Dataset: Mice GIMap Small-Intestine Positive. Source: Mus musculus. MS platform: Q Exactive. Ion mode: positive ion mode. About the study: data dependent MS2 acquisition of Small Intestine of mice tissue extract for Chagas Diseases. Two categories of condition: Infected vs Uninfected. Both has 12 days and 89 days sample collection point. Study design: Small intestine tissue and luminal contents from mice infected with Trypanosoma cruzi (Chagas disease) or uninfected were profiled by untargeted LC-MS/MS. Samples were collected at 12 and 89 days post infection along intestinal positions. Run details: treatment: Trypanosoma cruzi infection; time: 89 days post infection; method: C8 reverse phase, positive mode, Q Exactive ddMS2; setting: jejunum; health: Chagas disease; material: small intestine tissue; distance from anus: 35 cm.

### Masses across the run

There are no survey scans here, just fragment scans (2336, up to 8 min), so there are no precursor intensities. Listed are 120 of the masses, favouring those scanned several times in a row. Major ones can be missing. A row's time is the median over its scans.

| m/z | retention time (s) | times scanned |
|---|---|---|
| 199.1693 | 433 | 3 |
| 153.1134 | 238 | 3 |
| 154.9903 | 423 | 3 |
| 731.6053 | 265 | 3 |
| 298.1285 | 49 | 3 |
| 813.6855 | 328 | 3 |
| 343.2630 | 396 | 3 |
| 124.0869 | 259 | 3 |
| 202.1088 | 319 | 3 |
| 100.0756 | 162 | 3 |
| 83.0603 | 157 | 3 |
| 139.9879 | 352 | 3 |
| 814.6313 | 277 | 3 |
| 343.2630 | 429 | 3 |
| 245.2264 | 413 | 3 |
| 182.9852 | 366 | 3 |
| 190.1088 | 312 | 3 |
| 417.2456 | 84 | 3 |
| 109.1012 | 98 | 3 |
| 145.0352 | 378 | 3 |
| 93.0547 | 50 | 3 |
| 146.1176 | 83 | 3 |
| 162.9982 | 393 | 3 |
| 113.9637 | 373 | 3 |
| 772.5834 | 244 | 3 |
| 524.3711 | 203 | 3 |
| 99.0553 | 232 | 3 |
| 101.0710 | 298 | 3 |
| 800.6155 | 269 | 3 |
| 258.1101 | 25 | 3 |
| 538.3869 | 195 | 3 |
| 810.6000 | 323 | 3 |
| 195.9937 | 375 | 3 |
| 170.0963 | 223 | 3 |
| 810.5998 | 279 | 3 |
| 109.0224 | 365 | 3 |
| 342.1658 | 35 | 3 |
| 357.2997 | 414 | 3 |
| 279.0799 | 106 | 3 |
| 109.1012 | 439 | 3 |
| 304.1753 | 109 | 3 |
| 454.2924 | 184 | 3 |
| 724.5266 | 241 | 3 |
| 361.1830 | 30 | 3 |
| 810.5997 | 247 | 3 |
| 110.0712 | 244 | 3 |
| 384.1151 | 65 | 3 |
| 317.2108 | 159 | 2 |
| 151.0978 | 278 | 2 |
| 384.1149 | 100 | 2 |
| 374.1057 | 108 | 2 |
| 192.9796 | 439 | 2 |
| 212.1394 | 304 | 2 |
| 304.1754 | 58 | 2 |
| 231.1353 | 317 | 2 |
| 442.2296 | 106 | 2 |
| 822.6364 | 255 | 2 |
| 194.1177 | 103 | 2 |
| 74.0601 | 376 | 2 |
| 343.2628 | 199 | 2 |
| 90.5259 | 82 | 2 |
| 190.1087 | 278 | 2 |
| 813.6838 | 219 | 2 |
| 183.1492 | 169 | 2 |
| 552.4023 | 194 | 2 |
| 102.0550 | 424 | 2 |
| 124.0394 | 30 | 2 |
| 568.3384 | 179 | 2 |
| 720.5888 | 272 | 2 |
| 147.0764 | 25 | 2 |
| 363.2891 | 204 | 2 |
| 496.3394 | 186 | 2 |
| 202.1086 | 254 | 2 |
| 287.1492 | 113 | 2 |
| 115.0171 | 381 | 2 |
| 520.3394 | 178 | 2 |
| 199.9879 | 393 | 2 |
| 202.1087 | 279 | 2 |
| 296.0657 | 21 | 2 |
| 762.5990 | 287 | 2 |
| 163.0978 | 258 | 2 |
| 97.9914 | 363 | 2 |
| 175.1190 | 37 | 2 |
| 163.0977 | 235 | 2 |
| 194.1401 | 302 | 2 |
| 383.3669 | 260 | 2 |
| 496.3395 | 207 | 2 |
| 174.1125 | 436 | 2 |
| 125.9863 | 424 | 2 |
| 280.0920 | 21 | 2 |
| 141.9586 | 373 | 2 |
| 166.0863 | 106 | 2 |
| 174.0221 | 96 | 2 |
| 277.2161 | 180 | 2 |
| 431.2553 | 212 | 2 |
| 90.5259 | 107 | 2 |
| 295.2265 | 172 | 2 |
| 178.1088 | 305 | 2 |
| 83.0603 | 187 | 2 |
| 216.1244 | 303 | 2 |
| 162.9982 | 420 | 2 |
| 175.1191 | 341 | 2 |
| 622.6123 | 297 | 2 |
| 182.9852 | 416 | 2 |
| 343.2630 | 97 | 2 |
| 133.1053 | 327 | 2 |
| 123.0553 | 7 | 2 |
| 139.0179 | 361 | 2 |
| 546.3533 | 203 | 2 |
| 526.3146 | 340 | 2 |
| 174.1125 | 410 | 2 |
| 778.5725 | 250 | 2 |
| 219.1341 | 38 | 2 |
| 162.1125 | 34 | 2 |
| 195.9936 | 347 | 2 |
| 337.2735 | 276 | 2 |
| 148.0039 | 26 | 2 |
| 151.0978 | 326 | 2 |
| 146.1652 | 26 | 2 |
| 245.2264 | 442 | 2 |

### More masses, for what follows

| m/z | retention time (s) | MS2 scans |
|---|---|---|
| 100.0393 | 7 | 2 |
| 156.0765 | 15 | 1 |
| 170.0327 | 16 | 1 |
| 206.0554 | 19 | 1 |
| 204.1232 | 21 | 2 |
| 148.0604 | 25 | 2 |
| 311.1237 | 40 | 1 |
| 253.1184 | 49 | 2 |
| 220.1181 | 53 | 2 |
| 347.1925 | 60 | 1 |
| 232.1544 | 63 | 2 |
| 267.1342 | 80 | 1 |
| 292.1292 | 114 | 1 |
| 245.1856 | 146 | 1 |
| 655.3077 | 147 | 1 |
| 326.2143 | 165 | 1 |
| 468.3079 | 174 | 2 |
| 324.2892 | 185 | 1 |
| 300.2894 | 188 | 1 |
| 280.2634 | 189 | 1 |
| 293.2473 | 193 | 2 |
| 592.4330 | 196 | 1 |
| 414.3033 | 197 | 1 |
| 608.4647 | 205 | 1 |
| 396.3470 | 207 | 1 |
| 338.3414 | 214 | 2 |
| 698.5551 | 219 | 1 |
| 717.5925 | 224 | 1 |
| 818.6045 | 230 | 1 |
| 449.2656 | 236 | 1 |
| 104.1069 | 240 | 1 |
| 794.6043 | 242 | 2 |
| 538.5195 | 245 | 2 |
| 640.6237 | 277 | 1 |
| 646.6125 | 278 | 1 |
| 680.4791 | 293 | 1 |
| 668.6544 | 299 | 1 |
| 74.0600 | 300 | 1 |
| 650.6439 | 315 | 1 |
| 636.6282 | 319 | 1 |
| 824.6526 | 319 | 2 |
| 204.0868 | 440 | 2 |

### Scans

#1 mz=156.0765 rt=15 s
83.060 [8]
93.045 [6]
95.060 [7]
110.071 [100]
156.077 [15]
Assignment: C6H9N3O2, seen as [M+H]+. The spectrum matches histidine, NC(Cc1cnc[nH]1)C(=O)O (MSI level 2). Class: Organic acids and derivatives > Carboxylic acids and derivatives.
Peak formulas, by exact mass: m/z 156.077 precursor; m/z 110.071 C5H8N3+ histidine immonium; m/z 95.060 C5H7N2+ loss of CH3NO2; m/z 93.045 C5H5N2+ loss of CH5NO2; m/z 83.060 C4H7N2+ from *Cc1cnc[nH]1

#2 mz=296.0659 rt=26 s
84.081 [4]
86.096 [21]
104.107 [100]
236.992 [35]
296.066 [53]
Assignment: Glycero-3-phosphocholine, C[N+](C)(C)CCOP(=O)([O-])OCC(O)CO; C8H20NO6P, [M+K]+. No standard was run. (p = 0.95).
Chance of each structure for C8H20NO6P [M+K]+: Glycero-3-phosphocholine, C[N+](C)(C)CCOP(=O)([O-])OCC(O)CO: 95%; none of these: 5%
Peak formulas, by exact mass: m/z 296.066 precursor; m/z 236.992 C5H11KO6P+ from *CCOP(=O)([O-])OCC(O)CO; m/z 104.107 C5H14NO+ choline; m/z 86.096 C5H12N+; m/z 84.081 C5H10N+

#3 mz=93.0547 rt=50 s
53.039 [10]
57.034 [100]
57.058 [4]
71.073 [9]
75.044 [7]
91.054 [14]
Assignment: Likely Glycerol, OCC(O)CO (C3H8O3, [M+H]+). (p = 0.79).
Chance of each structure for C3H8O3 [M+H]+: Glycerol, OCC(O)CO: 79%; none of these: 21%
Peak formulas, by exact mass: m/z 75.044 C3H7O2+ loss of H2O; m/z 57.034 C3H5O+ loss of 2 H2O

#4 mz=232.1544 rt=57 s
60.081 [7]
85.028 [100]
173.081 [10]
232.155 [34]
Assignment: Level 3: CAR 4:0 | C11H21NO4 | [M+H]+.
Peak formulas, by exact mass: m/z 232.155 precursor; m/z 173.081 C8H13O4+ loss of C3H9N; m/z 85.028 C4H5O2+ loss of C7H17NO2; m/z 60.081 C3H10N+ loss of C8H12O4

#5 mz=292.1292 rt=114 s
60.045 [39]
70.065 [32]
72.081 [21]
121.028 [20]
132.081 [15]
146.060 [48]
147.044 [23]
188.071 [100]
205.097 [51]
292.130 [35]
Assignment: [M+H]+ of C14H17N3O4; a weak lead is NC(CO)C(=O)NC(Cc1c[nH]c2ccccc12)C(=O)O or something close to it. (p = 0.66). Class: Carboxylic acids and derivatives.
Peak formulas, by exact mass: m/z 292.130 precursor; m/z 205.097 C11H13N2O2+ loss of C3H5NO2; m/z 188.071 C11H10NO2+ loss of C3H8N2O2; m/z 147.044 C9H7O2+ loss of C5H11N3O2; m/z 146.060 C9H8NO+ loss of C5H10N2O3; m/z 132.081 C9H10N+ loss of C5H8N2O4; m/z 121.028 C7H5O2+ loss of C7H13N3O2; m/z 72.081 C4H10N+; m/z 70.065 C4H8N+; m/z 60.045 C2H6NO+

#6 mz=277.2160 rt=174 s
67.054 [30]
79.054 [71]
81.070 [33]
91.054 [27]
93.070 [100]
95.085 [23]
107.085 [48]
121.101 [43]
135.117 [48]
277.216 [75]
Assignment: Lipid FA 18:3;O (C18H30O3, [M+H-H2O]+), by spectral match.
Peak formulas, by exact mass: m/z 277.216 precursor; m/z 135.117 C10H15+ loss of C8H14O2; m/z 121.101 C9H13+ loss of C9H16O2; m/z 107.085 C8H11+ loss of C10H18O2; m/z 95.085 C7H11+ loss of C11H18O2; m/z 93.070 C7H9+ loss of C11H20O2; m/z 91.054 C7H7+ loss of C11H22O2; m/z 81.070 C6H9+ loss of C12H20O2; m/z 79.054 C6H7+ loss of C12H22O2; m/z 67.054 C5H7+

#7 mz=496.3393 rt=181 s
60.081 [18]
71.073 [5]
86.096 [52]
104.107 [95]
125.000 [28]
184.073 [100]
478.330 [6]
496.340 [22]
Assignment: Fragments are those of a lysophosphatidylcholine. Mass fits LPC 16:0, C24H50NO7P, as [M+H]+. Branching and the place of the chain on the backbone are not determined.
Peak formulas, by exact mass: m/z 496.340 precursor; m/z 478.330 C24H49NO6P+ loss of H2O; m/z 184.073 C5H15NO4P+; m/z 125.000 C2H6O4P+; m/z 104.107 C5H14NO+; m/z 86.096 C5H12N+; m/z 60.081 C3H10N+

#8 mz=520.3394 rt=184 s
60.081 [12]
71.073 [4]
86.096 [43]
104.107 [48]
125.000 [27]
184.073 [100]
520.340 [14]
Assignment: Fragments are those of a lysophosphatidylcholine. Mass fits LPC 18:2, C26H50NO7P, as [M+H]+.
Peak formulas, by exact mass: m/z 520.340 precursor; m/z 184.073 C5H15NO4P+; m/z 125.000 C2H6O4P+; m/z 104.107 C5H14NO+; m/z 86.096 C5H12N+; m/z 60.081 C3H10N+

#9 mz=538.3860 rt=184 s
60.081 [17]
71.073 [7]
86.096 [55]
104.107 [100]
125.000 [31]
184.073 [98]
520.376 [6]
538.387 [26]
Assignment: Lipid: LPC 19:0 (C27H56NO7P, [M+H]+).
Peak formulas, by exact mass: m/z 538.387 precursor; m/z 520.376 C27H55NO6P+ loss of H2O; m/z 184.073 C5H15NO4P+; m/z 125.000 C2H6O4P+; m/z 104.107 C5H14NO+; m/z 86.096 C5H12N+; m/z 60.081 C3H10N+

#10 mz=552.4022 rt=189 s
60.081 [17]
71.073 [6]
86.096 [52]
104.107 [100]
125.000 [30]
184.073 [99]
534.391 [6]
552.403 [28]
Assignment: Fragments are those of a lysophosphatidylcholine. Mass fits LPC 20:0, C28H58NO7P, as [M+H]+.
Peak formulas, by exact mass: m/z 552.403 precursor; m/z 534.391 C28H57NO6P+ loss of H2O; m/z 184.073 C5H15NO4P+; m/z 125.000 C2H6O4P+; m/z 104.107 C5H14NO+; m/z 86.096 C5H12N+; m/z 60.081 C3H10N+

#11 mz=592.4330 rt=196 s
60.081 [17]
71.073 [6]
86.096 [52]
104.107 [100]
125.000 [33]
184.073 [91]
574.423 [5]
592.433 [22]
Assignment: Level 3: LPC 23:1 | C31H62NO7P | [M+H]+. The chain is known only by its carbons and double bonds.
Peak formulas, by exact mass: m/z 592.433 precursor; m/z 574.423 C31H61NO6P+ loss of H2O; m/z 184.073 C5H15NO4P+; m/z 125.000 C2H6O4P+; m/z 104.107 C5H14NO+; m/z 86.096 C5H12N+; m/z 60.081 C3H10N+

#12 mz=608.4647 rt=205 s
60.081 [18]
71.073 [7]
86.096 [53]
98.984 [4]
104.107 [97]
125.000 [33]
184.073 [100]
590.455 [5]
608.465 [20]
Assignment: LPC 24:0, C32H66NO7P, [M+H]+; lysophosphatidylcholine by its class-specific fragments. The spectrum gives chain length, not branching or attachment site.
Peak formulas, by exact mass: m/z 608.465 precursor; m/z 590.455 C32H65NO6P+ loss of H2O; m/z 184.073 C5H15NO4P+; m/z 125.000 C2H6O4P+; m/z 104.107 C5H14NO+; m/z 98.984 H4O4P+; m/z 86.096 C5H12N+; m/z 60.081 C3H10N+

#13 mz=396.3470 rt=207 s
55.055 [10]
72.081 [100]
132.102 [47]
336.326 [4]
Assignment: Probably FA 18:1 amide of leucine, C24H45NO3, as [M+H]+. (p = 0.73).
Peak formulas, by exact mass: m/z 336.326 C22H42NO+ loss of C2H4O2; m/z 132.102 C6H14NO2+; m/z 72.081 C4H10N+; m/z 55.055 C4H7+

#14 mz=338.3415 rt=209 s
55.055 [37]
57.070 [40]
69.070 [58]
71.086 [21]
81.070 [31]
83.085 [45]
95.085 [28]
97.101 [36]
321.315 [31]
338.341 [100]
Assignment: C22H43NO, seen as [M+H]+: FA 22:1 amide.
Peak formulas, by exact mass: m/z 338.341 precursor; m/z 321.315 C22H41O+ loss of NH3; m/z 97.101 C7H13+; m/z 95.085 C7H11+; m/z 83.085 C6H11+; m/z 81.070 C6H9+; m/z 71.086 C5H11+; m/z 69.070 C5H9+; m/z 57.070 C4H9+; m/z 55.055 C4H7+

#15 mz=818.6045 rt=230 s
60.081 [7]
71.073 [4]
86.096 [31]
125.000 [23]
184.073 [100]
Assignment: [M+H]+ of PC O-40:7, C48H84NO7P (rule-based lipid annotation). Sum composition; the individual chains are not resolved.
Peak formulas, by exact mass: m/z 184.073 C5H15NO4P+; m/z 125.000 C2H6O4P+; m/z 86.096 C5H12N+; m/z 60.081 C3H10N+

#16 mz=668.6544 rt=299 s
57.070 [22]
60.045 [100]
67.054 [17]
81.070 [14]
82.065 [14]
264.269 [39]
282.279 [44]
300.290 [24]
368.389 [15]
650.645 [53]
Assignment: A weak lead: Cer 42:0;O3, C42H85NO4, [M+H]+. (p = 0.60).
Peak formulas, by exact mass: m/z 650.645 C42H84NO3+ loss of H2O; m/z 368.389 C24H50NO+; m/z 300.290 C18H38NO2+; m/z 282.279 C18H36NO+; m/z 264.269 C18H34N+; m/z 82.065 C5H8N+; m/z 81.070 C6H9+; m/z 67.054 C5H7+; m/z 60.045 C2H6NO+; m/z 57.070 C4H9+

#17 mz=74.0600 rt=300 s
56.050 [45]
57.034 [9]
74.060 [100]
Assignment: [M+H]+ of C3H7NO; best candidate, uncertain: Aminoacetone, CC(=O)CN. (p = 0.52).
Chance of each structure for C3H7NO [M+H]+: Aminoacetone, CC(=O)CN: 52%; none of these: 48%
Peak formulas, by exact mass: m/z 74.060 precursor; m/z 57.034 C3H5O+ loss of NH3; m/z 56.050 C3H6N+ loss of H2O

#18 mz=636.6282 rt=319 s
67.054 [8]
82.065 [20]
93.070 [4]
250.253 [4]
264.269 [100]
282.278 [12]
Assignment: ceramide; Cer 18:1;O2/23:0; C41H81NO3; [M+H]+.
Peak formulas, by exact mass: m/z 282.278 C18H36NO+; m/z 264.269 C18H34N+; m/z 250.253 C17H32N+; m/z 93.070 C7H9+; m/z 82.065 C5H8N+; m/z 67.054 C5H7+

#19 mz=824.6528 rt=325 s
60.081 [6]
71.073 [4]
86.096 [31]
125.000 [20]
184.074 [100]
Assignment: Lipid: PC O-40:4 (C48H90NO7P, [M+H]+).
Peak formulas, by exact mass: m/z 184.074 C5H15NO4P+; m/z 125.000 C2H6O4P+; m/z 86.096 C5H12N+; m/z 60.081 C3H10N+

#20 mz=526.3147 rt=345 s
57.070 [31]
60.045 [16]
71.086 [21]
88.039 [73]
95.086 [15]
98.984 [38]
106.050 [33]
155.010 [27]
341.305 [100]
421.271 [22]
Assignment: A weak lead: LPS 18:0, C24H48NO9P, [M+H]+. (p = 0.70).
Peak formulas, by exact mass: m/z 421.271 C21H42O6P+ loss of C3H7NO3; m/z 341.305 C21H41O3+ loss of C3H8NO6P; m/z 155.010 C3H8O5P+; m/z 106.050 C3H8NO3+; m/z 98.984 H4O4P+; m/z 95.086 C7H11+; m/z 88.039 C3H6NO2+; m/z 71.086 C5H11+; m/z 60.045 C2H6NO+; m/z 57.070 C4H9+

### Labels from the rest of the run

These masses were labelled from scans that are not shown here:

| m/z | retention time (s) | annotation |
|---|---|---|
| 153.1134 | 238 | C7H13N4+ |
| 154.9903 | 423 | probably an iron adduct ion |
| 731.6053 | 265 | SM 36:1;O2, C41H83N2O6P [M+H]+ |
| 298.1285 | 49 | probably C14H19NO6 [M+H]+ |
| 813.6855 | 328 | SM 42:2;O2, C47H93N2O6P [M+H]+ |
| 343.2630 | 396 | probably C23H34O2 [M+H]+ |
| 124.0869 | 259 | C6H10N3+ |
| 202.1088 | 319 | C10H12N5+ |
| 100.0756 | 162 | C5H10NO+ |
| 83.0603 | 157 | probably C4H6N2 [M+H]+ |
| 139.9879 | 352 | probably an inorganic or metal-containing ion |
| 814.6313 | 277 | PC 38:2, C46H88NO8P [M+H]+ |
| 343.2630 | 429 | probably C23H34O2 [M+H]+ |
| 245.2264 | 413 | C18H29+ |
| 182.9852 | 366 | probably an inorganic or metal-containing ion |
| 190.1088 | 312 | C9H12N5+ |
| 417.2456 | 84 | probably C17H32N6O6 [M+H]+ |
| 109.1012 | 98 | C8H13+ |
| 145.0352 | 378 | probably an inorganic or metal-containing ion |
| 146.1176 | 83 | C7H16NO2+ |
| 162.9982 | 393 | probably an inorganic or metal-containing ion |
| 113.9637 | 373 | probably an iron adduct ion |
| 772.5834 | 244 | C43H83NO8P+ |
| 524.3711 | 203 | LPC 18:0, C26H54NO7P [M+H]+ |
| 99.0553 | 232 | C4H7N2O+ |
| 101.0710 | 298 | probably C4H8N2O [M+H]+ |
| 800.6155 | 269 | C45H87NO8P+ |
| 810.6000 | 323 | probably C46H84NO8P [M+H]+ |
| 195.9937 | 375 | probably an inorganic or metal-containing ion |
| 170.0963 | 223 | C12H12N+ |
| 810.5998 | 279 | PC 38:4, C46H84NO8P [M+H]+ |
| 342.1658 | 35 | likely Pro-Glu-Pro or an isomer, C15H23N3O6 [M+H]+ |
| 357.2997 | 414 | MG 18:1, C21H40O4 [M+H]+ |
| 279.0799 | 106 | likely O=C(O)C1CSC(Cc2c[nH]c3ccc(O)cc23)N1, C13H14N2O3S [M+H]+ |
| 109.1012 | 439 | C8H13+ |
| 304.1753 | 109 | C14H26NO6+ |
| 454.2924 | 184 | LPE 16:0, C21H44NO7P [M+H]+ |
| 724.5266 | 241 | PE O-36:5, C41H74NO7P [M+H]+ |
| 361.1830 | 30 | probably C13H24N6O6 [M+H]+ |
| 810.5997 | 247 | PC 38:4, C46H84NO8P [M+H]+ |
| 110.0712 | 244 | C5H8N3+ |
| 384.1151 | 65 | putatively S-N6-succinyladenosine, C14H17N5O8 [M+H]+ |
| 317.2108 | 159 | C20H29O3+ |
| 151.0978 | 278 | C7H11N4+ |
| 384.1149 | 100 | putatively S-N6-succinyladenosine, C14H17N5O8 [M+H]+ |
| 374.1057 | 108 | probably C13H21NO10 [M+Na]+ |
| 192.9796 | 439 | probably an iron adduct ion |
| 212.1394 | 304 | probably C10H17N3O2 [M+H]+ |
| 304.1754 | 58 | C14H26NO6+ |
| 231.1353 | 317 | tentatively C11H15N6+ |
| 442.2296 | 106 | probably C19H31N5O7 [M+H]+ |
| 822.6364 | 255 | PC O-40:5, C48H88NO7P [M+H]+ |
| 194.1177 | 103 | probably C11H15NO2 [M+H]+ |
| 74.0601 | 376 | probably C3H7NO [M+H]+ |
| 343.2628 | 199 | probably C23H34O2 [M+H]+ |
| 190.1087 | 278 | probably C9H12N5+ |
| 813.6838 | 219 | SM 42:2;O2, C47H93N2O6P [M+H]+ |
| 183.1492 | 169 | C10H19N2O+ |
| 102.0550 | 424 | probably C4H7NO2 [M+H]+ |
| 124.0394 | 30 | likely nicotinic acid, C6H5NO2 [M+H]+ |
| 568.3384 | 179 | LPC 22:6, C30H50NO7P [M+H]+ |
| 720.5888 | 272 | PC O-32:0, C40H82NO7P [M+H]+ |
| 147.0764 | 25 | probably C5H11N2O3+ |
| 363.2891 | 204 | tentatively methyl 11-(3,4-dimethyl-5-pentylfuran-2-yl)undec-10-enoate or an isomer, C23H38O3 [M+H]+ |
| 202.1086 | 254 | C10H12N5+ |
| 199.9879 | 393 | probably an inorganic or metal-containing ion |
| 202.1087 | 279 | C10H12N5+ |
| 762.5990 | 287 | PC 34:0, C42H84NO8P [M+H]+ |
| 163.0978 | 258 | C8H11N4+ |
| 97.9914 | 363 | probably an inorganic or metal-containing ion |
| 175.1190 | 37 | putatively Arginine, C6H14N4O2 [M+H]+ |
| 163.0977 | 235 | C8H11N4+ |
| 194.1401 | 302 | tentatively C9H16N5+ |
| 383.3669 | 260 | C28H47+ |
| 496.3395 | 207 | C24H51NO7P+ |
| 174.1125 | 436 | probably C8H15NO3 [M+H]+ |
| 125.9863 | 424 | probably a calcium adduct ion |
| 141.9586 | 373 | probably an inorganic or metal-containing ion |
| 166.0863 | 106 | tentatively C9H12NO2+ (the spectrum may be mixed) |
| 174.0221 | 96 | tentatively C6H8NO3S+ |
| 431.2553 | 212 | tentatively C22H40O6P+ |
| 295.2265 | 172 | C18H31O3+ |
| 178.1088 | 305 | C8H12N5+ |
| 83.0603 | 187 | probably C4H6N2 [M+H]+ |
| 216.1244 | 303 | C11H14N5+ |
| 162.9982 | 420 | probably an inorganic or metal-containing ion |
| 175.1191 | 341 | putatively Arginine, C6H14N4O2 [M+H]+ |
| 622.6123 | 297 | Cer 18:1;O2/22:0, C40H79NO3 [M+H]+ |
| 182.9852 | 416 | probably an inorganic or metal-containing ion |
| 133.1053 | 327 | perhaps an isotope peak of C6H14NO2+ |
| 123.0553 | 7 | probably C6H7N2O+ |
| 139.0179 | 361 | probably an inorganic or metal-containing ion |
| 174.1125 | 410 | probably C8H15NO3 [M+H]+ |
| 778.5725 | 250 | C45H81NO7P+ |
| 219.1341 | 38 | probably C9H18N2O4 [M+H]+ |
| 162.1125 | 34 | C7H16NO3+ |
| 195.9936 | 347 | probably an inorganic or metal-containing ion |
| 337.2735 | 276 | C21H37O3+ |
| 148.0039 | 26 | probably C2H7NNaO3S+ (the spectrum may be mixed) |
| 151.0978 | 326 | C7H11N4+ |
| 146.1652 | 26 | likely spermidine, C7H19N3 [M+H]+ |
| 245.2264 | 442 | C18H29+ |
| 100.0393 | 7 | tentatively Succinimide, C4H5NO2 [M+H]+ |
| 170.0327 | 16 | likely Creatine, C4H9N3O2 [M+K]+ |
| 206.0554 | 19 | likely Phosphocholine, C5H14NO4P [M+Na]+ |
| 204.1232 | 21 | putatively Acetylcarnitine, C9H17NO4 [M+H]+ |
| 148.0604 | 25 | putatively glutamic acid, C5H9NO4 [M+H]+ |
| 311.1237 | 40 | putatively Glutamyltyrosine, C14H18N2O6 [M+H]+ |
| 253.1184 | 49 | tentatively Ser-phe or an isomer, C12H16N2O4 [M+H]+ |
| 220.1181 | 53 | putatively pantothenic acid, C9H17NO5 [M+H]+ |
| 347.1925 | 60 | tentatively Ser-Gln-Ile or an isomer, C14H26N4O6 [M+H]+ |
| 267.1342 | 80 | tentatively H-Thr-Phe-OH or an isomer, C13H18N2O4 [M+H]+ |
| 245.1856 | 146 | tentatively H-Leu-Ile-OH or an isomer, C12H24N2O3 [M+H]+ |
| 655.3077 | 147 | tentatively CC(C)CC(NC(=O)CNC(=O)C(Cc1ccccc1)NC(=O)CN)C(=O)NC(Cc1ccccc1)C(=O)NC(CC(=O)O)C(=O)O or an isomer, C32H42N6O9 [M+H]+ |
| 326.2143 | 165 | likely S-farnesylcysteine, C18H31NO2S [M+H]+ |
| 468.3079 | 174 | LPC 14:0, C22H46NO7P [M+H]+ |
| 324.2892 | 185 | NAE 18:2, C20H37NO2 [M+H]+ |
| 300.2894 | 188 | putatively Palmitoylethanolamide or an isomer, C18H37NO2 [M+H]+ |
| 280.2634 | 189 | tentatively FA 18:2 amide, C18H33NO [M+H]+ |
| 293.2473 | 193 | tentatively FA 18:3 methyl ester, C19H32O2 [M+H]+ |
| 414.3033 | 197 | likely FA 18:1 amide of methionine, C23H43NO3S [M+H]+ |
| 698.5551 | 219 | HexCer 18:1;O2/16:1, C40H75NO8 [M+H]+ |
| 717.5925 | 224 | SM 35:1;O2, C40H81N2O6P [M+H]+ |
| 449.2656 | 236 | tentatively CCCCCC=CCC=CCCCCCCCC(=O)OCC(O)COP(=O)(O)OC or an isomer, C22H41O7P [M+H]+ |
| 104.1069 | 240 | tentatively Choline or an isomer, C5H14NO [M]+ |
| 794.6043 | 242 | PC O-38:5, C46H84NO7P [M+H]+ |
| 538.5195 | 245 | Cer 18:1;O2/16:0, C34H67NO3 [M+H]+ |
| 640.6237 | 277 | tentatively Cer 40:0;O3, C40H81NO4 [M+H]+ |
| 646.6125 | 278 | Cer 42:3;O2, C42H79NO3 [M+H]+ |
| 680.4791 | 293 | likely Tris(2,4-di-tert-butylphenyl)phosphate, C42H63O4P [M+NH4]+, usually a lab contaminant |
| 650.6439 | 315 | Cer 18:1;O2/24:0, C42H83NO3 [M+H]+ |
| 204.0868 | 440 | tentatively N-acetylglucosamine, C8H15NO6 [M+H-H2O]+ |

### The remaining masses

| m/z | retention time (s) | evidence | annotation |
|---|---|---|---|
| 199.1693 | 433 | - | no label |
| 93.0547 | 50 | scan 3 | likely Glycerol, C3H8O3 [M+H]+ |
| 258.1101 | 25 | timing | probably [M+H]+ of the molecule that gives 296.0657 (Glycero-3-phosphocholine) |
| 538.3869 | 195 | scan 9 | LPC 19:0, C27H56NO7P [M+H]+ |
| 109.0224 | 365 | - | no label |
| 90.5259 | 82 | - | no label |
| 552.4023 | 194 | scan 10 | LPC 20:0, C28H58NO7P [M+H]+ |
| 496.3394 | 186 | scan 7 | LPC 16:0, C24H50NO7P [M+H]+ |
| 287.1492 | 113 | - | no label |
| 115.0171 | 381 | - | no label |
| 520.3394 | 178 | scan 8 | LPC 18:2, C26H50NO7P [M+H]+ |
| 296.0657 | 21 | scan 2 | Glycero-3-phosphocholine, C8H20NO6P [M+K]+ |
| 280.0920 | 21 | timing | probably [M+Na]+ of the molecule that gives 296.0657 (Glycero-3-phosphocholine) |
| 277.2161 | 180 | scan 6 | putatively FA 18:3;O, C18H30O3 [M+H-H2O]+ |
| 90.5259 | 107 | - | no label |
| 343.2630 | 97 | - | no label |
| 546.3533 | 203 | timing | probably [M+Na]+ of the molecule that gives 524.3711 (LPC 18:0) |
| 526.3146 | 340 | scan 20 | tentatively LPS 18:0, C24H48NO9P [M+H]+ |
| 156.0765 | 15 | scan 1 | putatively histidine, C6H9N3O2 [M+H]+ |
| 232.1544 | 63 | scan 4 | CAR 4:0, C11H21NO4 [M+H]+ |
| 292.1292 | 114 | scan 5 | tentatively NC(CO)C(=O)NC(Cc1c[nH]c2ccccc12)C(=O)O or an isomer, C14H17N3O4 [M+H]+ |
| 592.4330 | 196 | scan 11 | LPC 23:1, C31H62NO7P [M+H]+ |
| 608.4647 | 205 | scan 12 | LPC 24:0, C32H66NO7P [M+H]+ |
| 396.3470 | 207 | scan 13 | likely FA 18:1 amide of leucine, C24H45NO3 [M+H]+ |
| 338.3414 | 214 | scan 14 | putatively FA 22:1 amide, C22H43NO [M+H]+, usually a lab contaminant |
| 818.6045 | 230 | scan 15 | PC O-40:7, C48H84NO7P [M+H]+ |
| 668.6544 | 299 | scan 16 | tentatively Cer 42:0;O3, C42H85NO4 [M+H]+ |
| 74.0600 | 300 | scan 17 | tentatively Aminoacetone, C3H7NO [M+H]+ |
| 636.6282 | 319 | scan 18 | Cer 18:1;O2/23:0, C41H81NO3 [M+H]+ |
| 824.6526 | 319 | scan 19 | PC O-40:4, C48H90NO7P [M+H]+ |

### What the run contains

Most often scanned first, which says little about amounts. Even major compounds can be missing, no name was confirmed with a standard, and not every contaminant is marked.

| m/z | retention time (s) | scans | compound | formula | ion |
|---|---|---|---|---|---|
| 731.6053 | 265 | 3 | SM 36:1;O2 | C41H83N2O6P | [M+H]+ |
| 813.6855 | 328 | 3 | SM 42:2;O2 | C47H93N2O6P | [M+H]+ |
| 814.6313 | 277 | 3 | PC 38:2 | C46H88NO8P | [M+H]+ |
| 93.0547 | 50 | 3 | likely Glycerol | C3H8O3 | [M+H]+ |
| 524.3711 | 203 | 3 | LPC 18:0 | C26H54NO7P | [M+H]+ |
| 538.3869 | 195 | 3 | LPC 19:0 | C27H56NO7P | [M+H]+ |
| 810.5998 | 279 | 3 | PC 38:4 | C46H84NO8P | [M+H]+ |
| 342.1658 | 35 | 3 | likely Pro-Glu-Pro or an isomer | C15H23N3O6 | [M+H]+ |
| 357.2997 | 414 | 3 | MG 18:1 | C21H40O4 | [M+H]+ |
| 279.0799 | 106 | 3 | likely O=C(O)C1CSC(Cc2c[nH]c3ccc(O)cc23)N1 | C13H14N2O3S | [M+H]+ |
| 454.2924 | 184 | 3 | LPE 16:0 | C21H44NO7P | [M+H]+ |
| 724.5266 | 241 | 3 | PE O-36:5 | C41H74NO7P | [M+H]+ |
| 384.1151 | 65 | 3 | putatively S-N6-succinyladenosine | C14H17N5O8 | [M+H]+ |
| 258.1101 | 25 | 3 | Glycero-3-phosphocholine | C8H20NO6P | probably [M+H]+ |
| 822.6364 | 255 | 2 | PC O-40:5 | C48H88NO7P | [M+H]+ |
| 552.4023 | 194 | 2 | LPC 20:0 | C28H58NO7P | [M+H]+ |
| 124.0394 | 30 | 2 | likely nicotinic acid | C6H5NO2 | [M+H]+ |
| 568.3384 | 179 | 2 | LPC 22:6 | C30H50NO7P | [M+H]+ |
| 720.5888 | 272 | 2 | PC O-32:0 | C40H82NO7P | [M+H]+ |
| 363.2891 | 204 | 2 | tentatively methyl 11-(3,4-dimethyl-5-pentylfuran-2-yl)undec-10-enoate or an isomer | C23H38O3 | [M+H]+ |
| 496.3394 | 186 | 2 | LPC 16:0 | C24H50NO7P | [M+H]+ |
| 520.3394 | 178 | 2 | LPC 18:2 | C26H50NO7P | [M+H]+ |
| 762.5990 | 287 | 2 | PC 34:0 | C42H84NO8P | [M+H]+ |
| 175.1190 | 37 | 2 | putatively Arginine | C6H14N4O2 | [M+H]+ |
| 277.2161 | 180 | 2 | putatively FA 18:3;O | C18H30O3 | [M+H-H2O]+ |
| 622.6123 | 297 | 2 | Cer 18:1;O2/22:0 | C40H79NO3 | [M+H]+ |
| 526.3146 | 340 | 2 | tentatively LPS 18:0 | C24H48NO9P | [M+H]+ |
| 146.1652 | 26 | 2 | likely spermidine | C7H19N3 | [M+H]+ |
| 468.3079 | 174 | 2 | LPC 14:0 | C22H46NO7P | [M+H]+ |
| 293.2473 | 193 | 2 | tentatively FA 18:3 methyl ester | C19H32O2 | [M+H]+ |
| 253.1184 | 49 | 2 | tentatively Ser-phe or an isomer | C12H16N2O4 | [M+H]+ |
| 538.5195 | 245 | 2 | Cer 18:1;O2/16:0 | C34H67NO3 | [M+H]+ |
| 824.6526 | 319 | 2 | PC O-40:4 | C48H90NO7P | [M+H]+ |
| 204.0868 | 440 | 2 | tentatively N-acetylglucosamine | C8H15NO6 | [M+H-H2O]+ |
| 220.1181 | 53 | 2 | putatively pantothenic acid | C9H17NO5 | [M+H]+ |
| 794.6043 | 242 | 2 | PC O-38:5 | C46H84NO7P | [M+H]+ |
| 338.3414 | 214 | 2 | putatively FA 22:1 amide, usually a lab contaminant | C22H43NO | [M+H]+ |
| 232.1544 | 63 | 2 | CAR 4:0 | C11H21NO4 | [M+H]+ |
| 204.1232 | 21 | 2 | putatively Acetylcarnitine | C9H17NO4 | [M+H]+ |
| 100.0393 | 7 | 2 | tentatively Succinimide | C4H5NO2 | [M+H]+ |
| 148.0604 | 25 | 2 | putatively glutamic acid | C5H9NO4 | [M+H]+ |
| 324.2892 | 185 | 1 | NAE 18:2 | C20H37NO2 | [M+H]+ |
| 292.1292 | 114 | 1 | tentatively NC(CO)C(=O)NC(Cc1c[nH]c2ccccc12)C(=O)O or an isomer | C14H17N3O4 | [M+H]+ |
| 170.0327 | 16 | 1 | likely Creatine | C4H9N3O2 | [M+K]+ |
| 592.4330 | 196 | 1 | LPC 23:1 | C31H62NO7P | [M+H]+ |
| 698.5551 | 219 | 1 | HexCer 18:1;O2/16:1 | C40H75NO8 | [M+H]+ |
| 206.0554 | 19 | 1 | likely Phosphocholine | C5H14NO4P | [M+Na]+ |
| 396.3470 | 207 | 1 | likely FA 18:1 amide of leucine | C24H45NO3 | [M+H]+ |
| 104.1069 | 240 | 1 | tentatively Choline or an isomer | C5H14NO | [M]+ |
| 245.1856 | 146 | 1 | tentatively H-Leu-Ile-OH or an isomer | C12H24N2O3 | [M+H]+ |
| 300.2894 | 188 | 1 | putatively Palmitoylethanolamide or an isomer | C18H37NO2 | [M+H]+ |
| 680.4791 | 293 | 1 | likely Tris(2,4-di-tert-butylphenyl)phosphate, usually a lab contaminant | C42H63O4P | [M+NH4]+ |
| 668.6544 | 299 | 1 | tentatively Cer 42:0;O3 | C42H85NO4 | [M+H]+ |
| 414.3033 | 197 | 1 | likely FA 18:1 amide of methionine | C23H43NO3S | [M+H]+ |
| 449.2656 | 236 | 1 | tentatively CCCCCC=CCC=CCCCCCCCC(=O)OCC(O)COP(=O)(O)OC or an isomer | C22H41O7P | [M+H]+ |
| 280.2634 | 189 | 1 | tentatively FA 18:2 amide | C18H33NO | [M+H]+ |
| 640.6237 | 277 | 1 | tentatively Cer 40:0;O3 | C40H81NO4 | [M+H]+ |
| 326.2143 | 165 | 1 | likely S-farnesylcysteine | C18H31NO2S | [M+H]+ |
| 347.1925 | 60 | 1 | tentatively Ser-Gln-Ile or an isomer | C14H26N4O6 | [M+H]+ |
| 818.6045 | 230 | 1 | PC O-40:7 | C48H84NO7P | [M+H]+ |
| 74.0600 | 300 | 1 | tentatively Aminoacetone | C3H7NO | [M+H]+ |
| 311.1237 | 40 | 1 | putatively Glutamyltyrosine | C14H18N2O6 | [M+H]+ |
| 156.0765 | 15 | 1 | putatively histidine | C6H9N3O2 | [M+H]+ |
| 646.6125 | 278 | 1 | Cer 42:3;O2 | C42H79NO3 | [M+H]+ |
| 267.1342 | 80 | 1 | tentatively H-Thr-Phe-OH or an isomer | C13H18N2O4 | [M+H]+ |
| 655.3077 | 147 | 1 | tentatively CC(C)CC(NC(=O)CNC(=O)C(Cc1ccccc1)NC(=O)CN)C(=O)NC(Cc1ccccc1)C(=O)NC(CC(=O)O)C(=O)O or an isomer | C32H42N6O9 | [M+H]+ |
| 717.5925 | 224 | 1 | SM 35:1;O2 | C40H81N2O6P | [M+H]+ |
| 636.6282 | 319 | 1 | Cer 18:1;O2/23:0 | C41H81NO3 | [M+H]+ |
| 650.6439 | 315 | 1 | Cer 18:1;O2/24:0 | C42H83NO3 | [M+H]+ |
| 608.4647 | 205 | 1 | LPC 24:0 | C32H66NO7P | [M+H]+ |